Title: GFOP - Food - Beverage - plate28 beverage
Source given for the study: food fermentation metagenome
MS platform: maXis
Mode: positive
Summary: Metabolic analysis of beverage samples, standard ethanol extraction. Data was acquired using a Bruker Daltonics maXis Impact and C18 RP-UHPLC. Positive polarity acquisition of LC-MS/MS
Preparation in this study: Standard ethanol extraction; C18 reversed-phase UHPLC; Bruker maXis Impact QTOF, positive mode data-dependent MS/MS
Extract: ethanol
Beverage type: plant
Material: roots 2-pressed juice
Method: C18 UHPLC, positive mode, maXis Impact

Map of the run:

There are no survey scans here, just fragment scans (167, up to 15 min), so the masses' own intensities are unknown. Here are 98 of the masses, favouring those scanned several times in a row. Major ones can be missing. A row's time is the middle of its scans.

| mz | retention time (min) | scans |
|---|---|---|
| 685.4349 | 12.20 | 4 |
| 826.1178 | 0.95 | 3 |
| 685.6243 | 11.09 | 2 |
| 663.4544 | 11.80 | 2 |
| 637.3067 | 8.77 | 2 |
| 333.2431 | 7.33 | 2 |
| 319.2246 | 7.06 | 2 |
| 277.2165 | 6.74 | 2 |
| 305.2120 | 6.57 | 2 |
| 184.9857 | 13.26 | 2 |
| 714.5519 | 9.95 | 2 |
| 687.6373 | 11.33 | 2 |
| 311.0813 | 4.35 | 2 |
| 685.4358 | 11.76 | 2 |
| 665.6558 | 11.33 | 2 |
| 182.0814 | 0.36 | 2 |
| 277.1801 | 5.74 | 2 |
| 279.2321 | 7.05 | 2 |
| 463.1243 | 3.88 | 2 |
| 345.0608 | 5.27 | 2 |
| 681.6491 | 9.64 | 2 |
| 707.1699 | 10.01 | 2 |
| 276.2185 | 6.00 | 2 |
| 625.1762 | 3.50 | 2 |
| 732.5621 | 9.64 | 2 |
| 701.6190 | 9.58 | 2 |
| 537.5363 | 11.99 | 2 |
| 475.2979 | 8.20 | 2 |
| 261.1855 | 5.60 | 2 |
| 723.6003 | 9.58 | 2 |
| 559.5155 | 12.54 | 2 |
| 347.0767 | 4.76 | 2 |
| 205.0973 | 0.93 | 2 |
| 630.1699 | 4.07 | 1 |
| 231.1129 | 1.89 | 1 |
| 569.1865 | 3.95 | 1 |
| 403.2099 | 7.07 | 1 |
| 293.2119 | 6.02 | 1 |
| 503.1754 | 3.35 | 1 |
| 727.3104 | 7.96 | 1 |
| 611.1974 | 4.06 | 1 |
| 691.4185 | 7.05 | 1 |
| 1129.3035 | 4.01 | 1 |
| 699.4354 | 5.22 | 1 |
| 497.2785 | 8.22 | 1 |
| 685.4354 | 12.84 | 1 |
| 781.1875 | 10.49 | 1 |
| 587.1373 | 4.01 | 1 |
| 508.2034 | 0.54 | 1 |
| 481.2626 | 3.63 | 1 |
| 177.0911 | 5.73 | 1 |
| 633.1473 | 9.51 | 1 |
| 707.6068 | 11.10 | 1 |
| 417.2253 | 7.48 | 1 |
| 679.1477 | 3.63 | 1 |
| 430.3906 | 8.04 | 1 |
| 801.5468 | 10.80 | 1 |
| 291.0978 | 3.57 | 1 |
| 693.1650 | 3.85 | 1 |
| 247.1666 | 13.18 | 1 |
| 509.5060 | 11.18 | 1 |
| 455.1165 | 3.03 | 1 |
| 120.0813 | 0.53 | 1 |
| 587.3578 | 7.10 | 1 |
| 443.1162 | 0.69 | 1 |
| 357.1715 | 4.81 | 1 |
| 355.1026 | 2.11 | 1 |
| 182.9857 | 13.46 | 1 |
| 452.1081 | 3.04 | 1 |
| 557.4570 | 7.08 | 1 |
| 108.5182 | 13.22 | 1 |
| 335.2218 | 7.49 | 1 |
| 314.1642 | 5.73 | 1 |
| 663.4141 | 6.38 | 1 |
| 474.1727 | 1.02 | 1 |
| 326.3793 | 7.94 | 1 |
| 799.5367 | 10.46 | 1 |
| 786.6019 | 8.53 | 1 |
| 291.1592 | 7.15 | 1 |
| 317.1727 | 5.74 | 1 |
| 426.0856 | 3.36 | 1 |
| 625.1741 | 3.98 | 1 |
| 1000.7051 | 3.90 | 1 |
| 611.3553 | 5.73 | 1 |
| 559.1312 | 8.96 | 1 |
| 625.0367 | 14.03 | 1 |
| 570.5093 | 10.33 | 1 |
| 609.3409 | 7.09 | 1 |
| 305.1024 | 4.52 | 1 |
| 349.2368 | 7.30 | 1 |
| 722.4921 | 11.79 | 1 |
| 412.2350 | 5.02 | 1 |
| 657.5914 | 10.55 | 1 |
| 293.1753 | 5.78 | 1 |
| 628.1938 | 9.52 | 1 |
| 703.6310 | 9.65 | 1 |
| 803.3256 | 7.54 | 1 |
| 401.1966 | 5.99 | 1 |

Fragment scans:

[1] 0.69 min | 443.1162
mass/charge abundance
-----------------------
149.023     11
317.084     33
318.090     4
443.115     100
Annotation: Likely Cc1occc(=O)c1OC1OC(COC2OCC(O)(CO)C2O)C(O)C(O)C1O or a close isomer (C17H24O12, [M+Na]+). (p = 0.81).
Structure candidates for C17H24O12 [M+Na]+, most likely first: Cc1occc(=O)c1OC1OC(COC2OCC(O)(CO)C2O)C(O)C(O)C1O, p=0.13; Cc1occc(=O)c1OC1OC(COC2OCC(O)C(O)C2O)C(O)C(O)C1O, p=0.12; something else, p=0.75
Peak assignments: 443.115 C17H24NaO12+ (precursor); 317.084 C11H18NaO9+ (loss of C6H6O3); 149.023 C8H5O3+

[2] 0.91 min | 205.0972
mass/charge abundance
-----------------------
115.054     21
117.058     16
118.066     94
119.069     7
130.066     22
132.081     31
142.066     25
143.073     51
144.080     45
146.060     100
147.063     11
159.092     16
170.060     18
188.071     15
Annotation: [M+H]+, C11H12N2O2, c1ccc2[nH]cc(CC(N)C(=O)O)c2c1, Tryptophan [level 2].
Peak assignments: 188.071 C11H10NO2+ (loss of NH3); 170.060 C11H8NO+ (loss of H2O + NH3); 159.092 C10H11N2+ tryptophan immonium; 146.060 C9H8NO+ (loss of C2H5NO); 144.080 C10H10N+ (loss of CH3NO2); 143.073 C10H9N+•; 142.066 C10H8N+ (loss of CH5NO2); 132.081 C9H10N+ (loss of C2H3NO2); 130.066 C9H8N+ indolylmethyl (quinolinium); 118.066 C8H8N+ (loss of C3H5NO2); 117.058 C8H7N+•; 115.054 C9H7+ (loss of C2H6N2O2)

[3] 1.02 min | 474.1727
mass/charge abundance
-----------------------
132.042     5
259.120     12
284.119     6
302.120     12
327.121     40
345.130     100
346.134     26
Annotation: [M+H]+ of C20H23N7O7, probably Folinic acid, Nc1nc(=O)c2c([nH]1)NCC(CNc1ccc(C(=O)NC(CCC(=O)O)C(=O)O)cc1)N2C=O. (p = 0.74). Class: Carboxylic acids and derivatives.
Structure candidates for C20H23N7O7 [M+H]+, most likely first: Folinic acid, Nc1nc(=O)c2c([nH]1)NCC(CNc1ccc(C(=O)NC(CCC(=O)O)C(=O)O)cc1)N2C=O, p=0.74; CN1C(=O)c2nc(N)nc(=O)n2CC1CNc1ccc(C(=O)NC(CCC(=O)O)C(=O)O)cc1, p=0.05; 10-Formyltetrahydrofolate, Nc1nc2c(c(=O)[nH]1)NC(CN(C=O)c1ccc(C(=O)NC(CCC(=O)O)C(=O)O)cc1)CN2, p=0.03; something else, p=0.18
Peak assignments: 345.130 C15H17N6O4+ (loss of C5H7NO3); 327.121 C15H15N6O3+ (loss of C5H9NO4); 259.120 C13H15N4O2+; 132.042 C3H6N3O3+

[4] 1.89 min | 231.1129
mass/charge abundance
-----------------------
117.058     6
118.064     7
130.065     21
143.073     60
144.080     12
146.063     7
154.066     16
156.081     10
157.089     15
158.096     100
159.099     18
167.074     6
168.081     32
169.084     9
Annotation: Neutral formula C13H14N2O2 ([M+H]+); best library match Tetrahydroharman-3-carboxylic acid, SMILES c1cccc2c3c([nH]c12)C(C)NC(C(=O)O)C3.
Peak assignments: 168.081 C12H10N+ (loss of CH5NO2); 158.096 C11H12N+ (loss of C2H3NO2); 157.089 C11H11N+•; 156.081 C11H10N+ (loss of C2H5NO2); 154.066 C11H8N+ (loss of C2H7NO2); 143.073 C10H9N+•; 130.065 C9H8N+ indolylmethyl (quinolinium)

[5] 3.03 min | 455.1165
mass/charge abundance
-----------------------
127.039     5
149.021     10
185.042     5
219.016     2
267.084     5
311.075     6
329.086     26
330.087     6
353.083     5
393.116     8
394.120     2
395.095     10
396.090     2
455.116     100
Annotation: Level 2: Licoagroside B | C18H24O12 | [M+Na]+ | Cc1occc(=O)c1OC1OC(COC(=O)CC(C)(O)CC(=O)O)C(O)C(O)C1O Isomers are not excluded.
Peak assignments: 455.116 C18H24NaO12+ (precursor); 395.095 C16H20NaO10+ (loss of C2H4O2); 393.116 C17H22NaO9+ (loss of CH2O3); 329.086 C12H18NaO9+ (loss of C6H6O3); 311.075 C12H16NaO8+ (loss of C6H8O4); 267.084 C11H16NaO6+ (loss of C7H8O6); 185.042 C6H10NaO5+; 149.021 C6H6NaO3+; 127.039 C6H7O3+

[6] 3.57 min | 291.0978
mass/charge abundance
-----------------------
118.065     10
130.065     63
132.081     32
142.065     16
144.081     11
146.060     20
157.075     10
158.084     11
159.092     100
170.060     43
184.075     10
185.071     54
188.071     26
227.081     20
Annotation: [M+H]+ of C14H14N2O5; best candidate, uncertain: Malonyltryptophan, O=C(O)CC(=O)NC(Cc1c[nH]c2ccccc12)C(=O)O. (p = 0.66). Class: Carboxylic acids and derivatives.
Structure candidates for C14H14N2O5 [M+H]+, most likely first: Malonyltryptophan, O=C(O)CC(=O)NC(Cc1c[nH]c2ccccc12)C(=O)O, p=0.66; something else, p=0.34
Peak assignments: 227.081 C13H11N2O2+ (loss of CH2O2 + H2O); 188.071 C11H10NO2+ (loss of C3H5NO3); 185.071 C11H9N2O+ (loss of C3H6O4); 170.060 C11H8NO+ (loss of C3H7NO4); 159.092 C10H11N2+ (loss of C4H4O5); 158.084 C10H10N2+•; 146.060 C9H8NO+ (loss of C5H7NO4); 144.081 C10H10N+ (loss of C4H5NO5); 142.065 C10H8N+ (loss of C4H7NO5); 132.081 C9H10N+ (loss of C5H5NO5); 130.065 C9H8N+ (loss of C5H7NO5); 118.065 C8H8N+ (loss of C6H7NO5)

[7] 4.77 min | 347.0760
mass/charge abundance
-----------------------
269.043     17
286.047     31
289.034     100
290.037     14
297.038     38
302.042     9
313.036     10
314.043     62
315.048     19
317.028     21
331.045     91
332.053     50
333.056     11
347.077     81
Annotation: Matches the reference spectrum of Axillarin. Formula C17H14O8, ion [M+H]+, structure COc1c(O)cc2oc(-c3ccc(O)c(O)c3)c(OC)c(=O)c2c1O. Class: Flavonoids.
Peak assignments: 347.077 C17H15O8+ (precursor); 332.053 C16H12O8+•; 331.045 C16H11O8+ (loss of CH4); 314.043 C16H10O7+•; 313.036 C16H9O7+; 289.034 C14H9O7+ (loss of C3H6O); 286.047 C15H10O6+•

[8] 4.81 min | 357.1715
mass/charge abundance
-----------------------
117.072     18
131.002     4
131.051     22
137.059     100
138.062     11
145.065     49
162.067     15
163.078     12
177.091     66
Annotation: [M+H-H2O]+ of C21H26O6, probably Hexahydrocurcumin, COc1cc(CCC(=O)CC(O)CCc2ccc(O)c(OC)c2)ccc1O. (p = 0.72).
Structure candidates, most likely first: Hexahydrocurcumin, COc1cc(CCC(=O)CC(O)CCc2ccc(O)c(OC)c2)ccc1O as [M+H-H2O]+, p=0.72; Gingerenone A, COc1cc(CCC=CC(=O)CCc2ccc(O)c(OC)c2)ccc1O as [M+H]+, p=0.04; something else, p=0.24
Peak assignments: 177.091 C11H13O2+ (loss of C10H12O3); 145.065 C10H9O+; 137.059 C8H9O2+

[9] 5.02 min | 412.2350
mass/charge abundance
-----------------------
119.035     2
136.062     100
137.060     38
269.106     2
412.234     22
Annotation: [M+H]+ of C22H29N5O3; best candidate, uncertain: CCCCCC(CC(=O)CCc1ccc(O)c(OC)c1)n1cnc2c(N)ncnc21. (p = 0.65). Class: Imidazopyrimidines.
Structure candidates for C22H29N5O3 [M+H]+, most likely first: CCCCCC(CC(=O)CCc1ccc(O)c(OC)c1)n1cnc2c(N)ncnc21, p=0.65; something else, p=0.35
Peak assignments: 412.234 C22H30N5O3+ (precursor); 137.060 C8H9O2+; 136.062 C5H6N5+

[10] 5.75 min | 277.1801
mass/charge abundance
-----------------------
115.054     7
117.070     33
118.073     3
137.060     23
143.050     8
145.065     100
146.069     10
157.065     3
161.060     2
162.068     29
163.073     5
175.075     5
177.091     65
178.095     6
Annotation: [M+H-H2O]+, C17H26O4, O(C)c1cc(CCC(=O)CC(O)CCCCC)ccc1O, 6-Gingerol [level 2]. Compound class: Phenols.
Peak assignments: 177.091 C11H13O2+ (loss of C6H12O); 175.075 C11H11O2+ (loss of C6H14O); 162.068 C10H10O2+•; 161.060 C10H9O2+ (loss of C7H16O); 145.065 C10H9O+ (loss of C7H16O2); 143.050 C10H7O+; 137.060 C8H9O2+ (loss of C9H16O); 117.070 C9H9+ (loss of C8H16O3); 115.054 C9H7+ (loss of C8H18O3)

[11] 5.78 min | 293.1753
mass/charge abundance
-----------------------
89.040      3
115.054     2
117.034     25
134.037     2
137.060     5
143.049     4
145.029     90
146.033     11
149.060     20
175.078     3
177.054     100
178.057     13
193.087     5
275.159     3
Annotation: [M+H]+ of C17H24O4, probably 5-hydroxy-1-(4-hydroxy-3-methoxyphenyl)dec-1-en-3-one, CCCCCC(O)CC(=O)C=Cc1ccc(O)c(OC)c1. (p = 0.71). Class: Cinnamic acids and derivatives.
Structure candidates for C17H24O4 [M+H]+, most likely first: 5-hydroxy-1-(4-hydroxy-3-methoxyphenyl)dec-1-en-3-one, CCCCCC(O)CC(=O)C=Cc1ccc(O)c(OC)c1, p=0.71; something else, p=0.29
Peak assignments: 193.087 C11H13O3+ (loss of C6H12O); 177.054 C10H9O3+ feruloyl acylium; 149.060 C9H9O2+ (loss of C8H16O2); 145.029 C9H5O2+; 143.049 C10H7O+; 137.060 C8H9O2+ (loss of C9H16O2); 117.034 C8H5O+ (loss of C9H20O3)

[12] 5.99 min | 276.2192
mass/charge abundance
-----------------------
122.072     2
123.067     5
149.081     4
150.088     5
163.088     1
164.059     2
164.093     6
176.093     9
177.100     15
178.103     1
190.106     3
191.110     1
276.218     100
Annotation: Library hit: Ametoctradin; C15H25N5; [M+H]+; CCCCCCCCc1c(CC)nc2ncnn2c1N.
Peak assignments: 276.218 C15H26N5+ (precursor); 176.093 C8H10N5+ (loss of C7H16); 164.093 C7H10N5+ (loss of C8H16); 123.067 C5H7N4+ (loss of C10H19N); 122.072 C6H8N3+ (loss of C9H18N2)

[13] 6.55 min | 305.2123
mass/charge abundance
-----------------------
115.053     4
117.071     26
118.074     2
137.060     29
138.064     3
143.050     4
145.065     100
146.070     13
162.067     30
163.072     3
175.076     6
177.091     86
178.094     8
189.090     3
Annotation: [M+H-H2O]+ of C19H30O4, probably 8-Gingerol, CCCCCCCC(O)CC(=O)CCc1ccc(O)c(OC)c1. (p = 0.73).
Structure candidates for C19H30O4 [M+H-H2O]+, most likely first: 8-Gingerol, CCCCCCCC(O)CC(=O)CCc1ccc(O)c(OC)c1, p=0.73; something else, p=0.27
Peak assignments: 177.091 C11H13O2+ (loss of C8H16O); 175.076 C11H11O2+ (loss of C8H18O); 145.065 C10H9O+ (loss of C9H20O2); 143.050 C10H7O+; 137.060 C8H9O2+ (loss of C11H20O); 117.071 C9H9+ (loss of C10H20O3)

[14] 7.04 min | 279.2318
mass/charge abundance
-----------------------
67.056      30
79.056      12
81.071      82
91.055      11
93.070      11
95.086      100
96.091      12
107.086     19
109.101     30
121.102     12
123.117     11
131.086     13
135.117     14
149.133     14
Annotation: Likely the lipid FA 18:3 (C18H30O2, [M+H]+). (p = 0.81).
Peak assignments: 149.133 C11H17+ (loss of C7H14O2); 135.117 C10H15+ (loss of C8H16O2); 131.086 C10H11+; 123.117 C9H15+ (loss of C9H16O2); 121.102 C9H13+ (loss of C9H18O2); 109.101 C8H13+ (loss of C10H18O2); 107.086 C8H11+ (loss of C10H20O2); 95.086 C7H11+ (loss of C11H20O2); 93.070 C7H9+ (loss of C11H22O2)

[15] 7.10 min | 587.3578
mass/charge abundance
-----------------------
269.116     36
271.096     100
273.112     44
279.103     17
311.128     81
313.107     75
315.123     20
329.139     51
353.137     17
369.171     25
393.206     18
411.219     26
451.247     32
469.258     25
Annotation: [M+H]+ of C34H50O8; best candidate, uncertain: CCCCCC(O)CC(=O)CCc1cc(OC)c(O)c(-c2cc(CCC(=O)CC(O)CCCCC)cc(OC)c2O)c1. (p = 0.56).
Structure candidates for C34H50O8 [M+H]+, most likely first: CCCCCC(O)CC(=O)CCc1cc(OC)c(O)c(-c2cc(CCC(=O)CC(O)CCCCC)cc(OC)c2O)c1, p=0.56; CCCCCC(O)CC(=O)CCc1cc(OC)c(O)cc1-c1cc(O)c(OC)cc1CCC(=O)CC(O)CCCCC, p=0.10; something else, p=0.34
Peak assignments: 469.258 C28H37O6+ (loss of C6H14O2); 411.219 C25H31O5+ (loss of C9H20O3); 369.171 C22H25O5+; 329.139 C19H21O5+; 315.123 C18H19O5+; 313.107 C18H17O5+; 311.128 C19H19O4+; 279.103 C18H15O3+; 273.112 C16H17O4+; 271.096 C16H15O4+

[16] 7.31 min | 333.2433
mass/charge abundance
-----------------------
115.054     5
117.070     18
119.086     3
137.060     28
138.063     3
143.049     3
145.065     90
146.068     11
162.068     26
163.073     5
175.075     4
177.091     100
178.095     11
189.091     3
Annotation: [M+H-H2O]+ of 10-Gingerol (C21H34O4); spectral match. CCCCCCCCCC(O)CC(=O)CCc1ccc(O)c(OC)c1 The spectrum does not place double bonds or branches. Compound class: Phenols.
Peak assignments: 177.091 C11H13O2+ (loss of C10H20O); 162.068 C10H10O2+•; 145.065 C10H9O+ (loss of C11H24O2); 137.060 C8H9O2+ (loss of C13H24O); 117.070 C9H9+

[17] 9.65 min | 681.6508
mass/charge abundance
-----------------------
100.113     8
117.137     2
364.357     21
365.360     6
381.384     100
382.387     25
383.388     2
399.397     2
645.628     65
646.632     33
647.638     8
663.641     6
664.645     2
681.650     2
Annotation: [M+H]+ of C42H84N2O4; a weak lead is CCCCCCC(O)CCCCCCCCCCC(=O)NCCCCCCNC(=O)CCCCCCCCCCC(O)CCCCCC or something close to it. (p = 0.51). Class: Fatty Acyls.
Peak assignments: 681.650 C42H85N2O4+ (precursor); 663.641 C42H83N2O3+ (loss of H2O); 645.628 C42H81N2O2+ (loss of 2 H2O); 381.384 C24H49N2O+; 100.113 C6H14N+

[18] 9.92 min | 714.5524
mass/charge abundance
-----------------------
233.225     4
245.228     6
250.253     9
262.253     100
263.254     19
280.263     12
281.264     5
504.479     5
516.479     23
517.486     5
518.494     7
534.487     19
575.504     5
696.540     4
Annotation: A weak lead: HexCer 34:2;O3, C40H75NO9, [M+H]+. (p = 0.53).
Peak assignments: 696.540 C40H74NO8+ (loss of H2O); 575.504 C37H67O4+ (loss of C3H9NO5); 518.494 C34H64NO2+ (loss of C6H12O7); 516.479 C34H62NO2+ (loss of C6H14O7); 504.479 C33H62NO2+; 262.253 C18H32N+; 250.253 C17H32N+; 245.228 C18H29+

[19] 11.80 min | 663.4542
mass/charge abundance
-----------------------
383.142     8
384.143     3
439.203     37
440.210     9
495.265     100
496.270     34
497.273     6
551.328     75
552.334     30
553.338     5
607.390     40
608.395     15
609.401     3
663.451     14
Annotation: C42H63O4P, seen as [M+H]+. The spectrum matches Tris(2,4-di-tert-butylphenyl)phosphate, c1(C(C)(C)C)ccc(OP(=O)(Oc2ccc(C(C)(C)C)cc2C(C)(C)C)Oc2ccc(C(C)(C)C)cc2C(C)(C)C)c(C(C)(C)C)c1 (MSI level 2).
Peak assignments: 663.451 C42H64O4P+ (precursor); 551.328 C34H48O4P+ (loss of C8H16); 495.265 C30H40O4P+ (loss of C12H24); 439.203 C26H32O4P+; 383.142 C22H24O4P+

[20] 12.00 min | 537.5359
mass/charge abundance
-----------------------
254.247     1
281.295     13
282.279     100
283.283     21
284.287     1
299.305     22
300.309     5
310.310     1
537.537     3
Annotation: [M+H]+ of C34H68N2O2; a weak lead is N-[2-(hexadecanoylamino)ethyl]hexadecanamide, CCCCCCCCCCCCCCCC(=O)NCCNC(=O)CCCCCCCCCCCCCCC or something close to it. (p = 0.68).
Peak assignments: 537.537 C34H69N2O2+ (precursor); 299.305 C18H39N2O+; 282.279 C18H36NO+; 281.295 C18H37N2+

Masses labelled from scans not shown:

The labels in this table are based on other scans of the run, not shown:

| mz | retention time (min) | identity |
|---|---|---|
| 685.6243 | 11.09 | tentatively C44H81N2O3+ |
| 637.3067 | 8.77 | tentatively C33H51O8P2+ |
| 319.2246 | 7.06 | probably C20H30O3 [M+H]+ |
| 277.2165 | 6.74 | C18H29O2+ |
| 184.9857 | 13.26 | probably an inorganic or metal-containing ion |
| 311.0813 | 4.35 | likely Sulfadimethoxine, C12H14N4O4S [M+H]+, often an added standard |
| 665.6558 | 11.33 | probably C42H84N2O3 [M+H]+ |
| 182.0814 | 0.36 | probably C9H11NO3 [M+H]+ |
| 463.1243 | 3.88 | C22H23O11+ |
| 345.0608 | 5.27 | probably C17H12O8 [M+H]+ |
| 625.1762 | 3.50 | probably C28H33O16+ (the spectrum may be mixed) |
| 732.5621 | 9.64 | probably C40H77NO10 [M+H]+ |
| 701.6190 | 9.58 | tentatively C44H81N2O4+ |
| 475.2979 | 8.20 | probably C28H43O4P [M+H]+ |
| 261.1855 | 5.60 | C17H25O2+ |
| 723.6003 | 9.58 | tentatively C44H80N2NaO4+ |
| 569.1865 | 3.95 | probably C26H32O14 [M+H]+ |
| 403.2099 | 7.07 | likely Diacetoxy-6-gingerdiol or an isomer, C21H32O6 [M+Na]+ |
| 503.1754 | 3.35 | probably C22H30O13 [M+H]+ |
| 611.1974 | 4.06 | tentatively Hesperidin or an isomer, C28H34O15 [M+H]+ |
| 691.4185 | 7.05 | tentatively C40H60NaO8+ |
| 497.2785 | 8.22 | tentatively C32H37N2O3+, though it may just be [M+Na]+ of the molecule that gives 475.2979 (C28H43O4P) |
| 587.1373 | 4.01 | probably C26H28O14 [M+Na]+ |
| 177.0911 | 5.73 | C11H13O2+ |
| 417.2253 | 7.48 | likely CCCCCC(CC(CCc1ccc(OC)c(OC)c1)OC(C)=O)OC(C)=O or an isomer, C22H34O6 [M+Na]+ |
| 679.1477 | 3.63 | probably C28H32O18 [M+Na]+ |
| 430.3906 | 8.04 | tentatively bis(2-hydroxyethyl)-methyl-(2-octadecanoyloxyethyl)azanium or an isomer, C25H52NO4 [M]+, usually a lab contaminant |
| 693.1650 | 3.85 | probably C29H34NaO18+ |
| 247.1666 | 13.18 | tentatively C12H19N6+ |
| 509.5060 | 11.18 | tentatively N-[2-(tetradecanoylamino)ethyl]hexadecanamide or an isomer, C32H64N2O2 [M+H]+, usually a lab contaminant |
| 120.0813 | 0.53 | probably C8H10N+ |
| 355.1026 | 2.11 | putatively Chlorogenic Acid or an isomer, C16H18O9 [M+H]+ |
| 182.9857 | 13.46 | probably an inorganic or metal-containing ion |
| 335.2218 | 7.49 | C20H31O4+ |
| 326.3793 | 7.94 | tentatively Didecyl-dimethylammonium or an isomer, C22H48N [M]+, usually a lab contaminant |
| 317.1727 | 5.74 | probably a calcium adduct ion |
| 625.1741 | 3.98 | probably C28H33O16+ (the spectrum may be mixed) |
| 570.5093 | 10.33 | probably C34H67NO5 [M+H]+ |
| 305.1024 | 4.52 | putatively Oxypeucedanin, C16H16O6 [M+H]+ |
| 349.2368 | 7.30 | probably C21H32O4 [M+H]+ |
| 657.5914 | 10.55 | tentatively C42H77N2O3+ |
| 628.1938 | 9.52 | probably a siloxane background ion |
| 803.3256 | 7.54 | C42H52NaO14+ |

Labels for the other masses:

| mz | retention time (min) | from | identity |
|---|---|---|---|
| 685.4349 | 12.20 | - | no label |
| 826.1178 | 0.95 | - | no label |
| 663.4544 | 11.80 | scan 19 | putatively Tris(2,4-di-tert-butylphenyl)phosphate, C42H63O4P [M+H]+, usually a lab contaminant |
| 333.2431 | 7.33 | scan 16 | putatively 10-Gingerol or an isomer, C21H34O4 [M+H-H2O]+ |
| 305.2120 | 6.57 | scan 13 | likely 8-Gingerol, C19H30O4 [M+H-H2O]+ |
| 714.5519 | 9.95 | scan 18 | tentatively HexCer 34:2;O3, C40H75NO9 [M+H]+ |
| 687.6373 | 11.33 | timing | probably [M+Na]+ of the molecule that gives 665.6558 (C42H84N2O3) |
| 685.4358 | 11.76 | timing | probably [M+Na]+ of the molecule that gives 663.4544 (putatively Tris(2,4-di-tert-butylphenyl)phosphate), usually a lab contaminant |
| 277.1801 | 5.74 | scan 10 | putatively 6-Gingerol, C17H26O4 [M+H-H2O]+ |
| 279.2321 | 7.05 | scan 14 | likely FA 18:3, C18H30O2 [M+H]+ |
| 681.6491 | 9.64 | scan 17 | tentatively CCCCCCC(O)CCCCCCCCCCC(=O)NCCCCCCNC(=O)CCCCCCCCCCC(O)CCCCCC or an isomer, C42H84N2O4 [M+H]+, usually a lab contaminant |
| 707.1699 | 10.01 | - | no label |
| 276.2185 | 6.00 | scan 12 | putatively Ametoctradin, C15H25N5 [M+H]+ |
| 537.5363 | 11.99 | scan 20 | tentatively N-[2-(hexadecanoylamino)ethyl]hexadecanamide or an isomer, C34H68N2O2 [M+H]+, usually a lab contaminant |
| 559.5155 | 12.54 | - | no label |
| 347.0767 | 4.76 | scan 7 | putatively Axillarin, C17H14O8 [M+H]+ |
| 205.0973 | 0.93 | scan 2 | putatively Tryptophan, C11H12N2O2 [M+H]+ |
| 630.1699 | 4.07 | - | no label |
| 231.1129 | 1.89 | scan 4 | putatively Tetrahydroharman-3-carboxylic acid, C13H14N2O2 [M+H]+ |
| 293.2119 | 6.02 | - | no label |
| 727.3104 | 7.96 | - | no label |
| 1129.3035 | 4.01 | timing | probably [2M+H]+ of the molecule that gives 587.1373 (C26H28O14) |
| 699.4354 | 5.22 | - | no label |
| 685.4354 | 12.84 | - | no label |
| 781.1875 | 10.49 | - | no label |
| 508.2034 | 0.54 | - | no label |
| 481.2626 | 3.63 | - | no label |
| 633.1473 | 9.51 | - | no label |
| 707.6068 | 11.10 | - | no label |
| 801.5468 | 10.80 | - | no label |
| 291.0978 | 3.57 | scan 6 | tentatively Malonyltryptophan, C14H14N2O5 [M+H]+ |
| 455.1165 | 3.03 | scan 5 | putatively Licoagroside B or an isomer, C18H24O12 [M+Na]+ |
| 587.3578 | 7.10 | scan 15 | tentatively CCCCCC(O)CC(=O)CCc1cc(OC)c(O)c(-c2cc(CCC(=O)CC(O)CCCCC)cc(OC)c2O)c1, C34H50O8 [M+H]+ |
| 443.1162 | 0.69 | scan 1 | likely Cc1occc(=O)c1OC1OC(COC2OCC(O)(CO)C2O)C(O)C(O)C1O or an isomer, C17H24O12 [M+Na]+ |
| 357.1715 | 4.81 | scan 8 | likely Hexahydrocurcumin, C21H26O6 [M+H-H2O]+ |
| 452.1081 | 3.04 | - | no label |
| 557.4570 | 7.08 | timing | probably [2M+H]+ of the molecule that gives 279.2321 (likely FA 18:3) |
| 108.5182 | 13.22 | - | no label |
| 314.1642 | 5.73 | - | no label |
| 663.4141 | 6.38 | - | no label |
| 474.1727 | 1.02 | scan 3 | likely Folinic acid, C20H23N7O7 [M+H]+ |
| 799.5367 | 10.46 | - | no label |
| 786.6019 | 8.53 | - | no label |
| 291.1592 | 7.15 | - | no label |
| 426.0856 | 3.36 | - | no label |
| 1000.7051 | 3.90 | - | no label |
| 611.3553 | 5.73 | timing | probably [2M+Na]+ of the molecule that gives 277.1801 (putatively 6-Gingerol) |
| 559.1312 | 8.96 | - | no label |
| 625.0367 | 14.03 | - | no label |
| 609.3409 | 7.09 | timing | probably [M+Na]+ of the molecule that gives 587.3578 (C34H50O8) |
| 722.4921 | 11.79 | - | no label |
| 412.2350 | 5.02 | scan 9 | tentatively CCCCCC(CC(=O)CCc1ccc(O)c(OC)c1)n1cnc2c(N)ncnc21, C22H29N5O3 [M+H]+ |
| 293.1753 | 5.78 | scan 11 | likely 5-hydroxy-1-(4-hydroxy-3-methoxyphenyl)dec-1-en-3-one, C17H24O4 [M+H]+ |
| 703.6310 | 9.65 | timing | probably [M+Na]+ of the molecule that gives 681.6491 (C42H84N2O4), usually a lab contaminant |
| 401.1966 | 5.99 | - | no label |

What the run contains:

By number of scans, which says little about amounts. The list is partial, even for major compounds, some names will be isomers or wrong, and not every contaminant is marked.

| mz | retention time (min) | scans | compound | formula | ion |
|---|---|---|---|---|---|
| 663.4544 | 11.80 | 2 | putatively Tris(2,4-di-tert-butylphenyl)phosphate, usually a lab contaminant | C42H63O4P | [M+H]+ |
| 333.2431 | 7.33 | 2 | putatively 10-Gingerol or an isomer | C21H34O4 | [M+H-H2O]+ |
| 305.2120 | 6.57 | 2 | likely 8-Gingerol | C19H30O4 | [M+H-H2O]+ |
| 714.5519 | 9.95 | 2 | tentatively HexCer 34:2;O3 | C40H75NO9 | [M+H]+ |
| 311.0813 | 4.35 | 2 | likely Sulfadimethoxine, often an added standard | C12H14N4O4S | [M+H]+ |
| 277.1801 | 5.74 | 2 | putatively 6-Gingerol | C17H26O4 | [M+H-H2O]+ |
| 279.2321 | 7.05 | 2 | likely FA 18:3 | C18H30O2 | [M+H]+ |
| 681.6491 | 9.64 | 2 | tentatively CCCCCCC(O)CCCCCCCCCCC(=O)NCCCCCCNC(=O)CCCCCCCCCCC(O)CCCCCC or an isomer, usually a lab contaminant | C42H84N2O4 | [M+H]+ |
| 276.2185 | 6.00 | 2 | putatively Ametoctradin | C15H25N5 | [M+H]+ |
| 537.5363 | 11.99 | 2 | tentatively N-[2-(hexadecanoylamino)ethyl]hexadecanamide or an isomer, usually a lab contaminant | C34H68N2O2 | [M+H]+ |
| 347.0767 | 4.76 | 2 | putatively Axillarin | C17H14O8 | [M+H]+ |
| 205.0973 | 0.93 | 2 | putatively Tryptophan | C11H12N2O2 | [M+H]+ |
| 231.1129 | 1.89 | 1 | putatively Tetrahydroharman-3-carboxylic acid | C13H14N2O2 | [M+H]+ |
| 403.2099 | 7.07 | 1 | likely Diacetoxy-6-gingerdiol or an isomer | C21H32O6 | [M+Na]+ |
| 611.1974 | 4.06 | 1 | tentatively Hesperidin or an isomer | C28H34O15 | [M+H]+ |
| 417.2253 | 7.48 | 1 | likely CCCCCC(CC(CCc1ccc(OC)c(OC)c1)OC(C)=O)OC(C)=O or an isomer | C22H34O6 | [M+Na]+ |
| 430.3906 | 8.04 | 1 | tentatively bis(2-hydroxyethyl)-methyl-(2-octadecanoyloxyethyl)azanium or an isomer, usually a lab contaminant | C25H52NO4 | [M]+ |
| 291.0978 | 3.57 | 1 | tentatively Malonyltryptophan | C14H14N2O5 | [M+H]+ |
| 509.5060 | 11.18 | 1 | tentatively N-[2-(tetradecanoylamino)ethyl]hexadecanamide or an isomer, usually a lab contaminant | C32H64N2O2 | [M+H]+ |
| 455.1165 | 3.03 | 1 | putatively Licoagroside B or an isomer | C18H24O12 | [M+Na]+ |
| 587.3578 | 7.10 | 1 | tentatively CCCCCC(O)CC(=O)CCc1cc(OC)c(O)c(-c2cc(CCC(=O)CC(O)CCCCC)cc(OC)c2O)c1 | C34H50O8 | [M+H]+ |
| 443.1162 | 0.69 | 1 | likely Cc1occc(=O)c1OC1OC(COC2OCC(O)(CO)C2O)C(O)C(O)C1O or an isomer | C17H24O12 | [M+Na]+ |
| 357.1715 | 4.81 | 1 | likely Hexahydrocurcumin | C21H26O6 | [M+H-H2O]+ |
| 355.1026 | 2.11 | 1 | putatively Chlorogenic Acid or an isomer | C16H18O9 | [M+H]+ |
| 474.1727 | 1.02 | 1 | likely Folinic acid | C20H23N7O7 | [M+H]+ |
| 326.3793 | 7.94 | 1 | tentatively Didecyl-dimethylammonium or an isomer, usually a lab contaminant | C22H48N | [M]+ |
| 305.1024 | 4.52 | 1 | putatively Oxypeucedanin | C16H16O6 | [M+H]+ |
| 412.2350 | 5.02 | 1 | tentatively CCCCCC(CC(=O)CCc1ccc(O)c(OC)c1)n1cnc2c(N)ncnc21 | C22H29N5O3 | [M+H]+ |
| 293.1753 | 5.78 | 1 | likely 5-hydroxy-1-(4-hydroxy-3-methoxyphenyl)dec-1-en-3-one | C17H24O4 | [M+H]+ |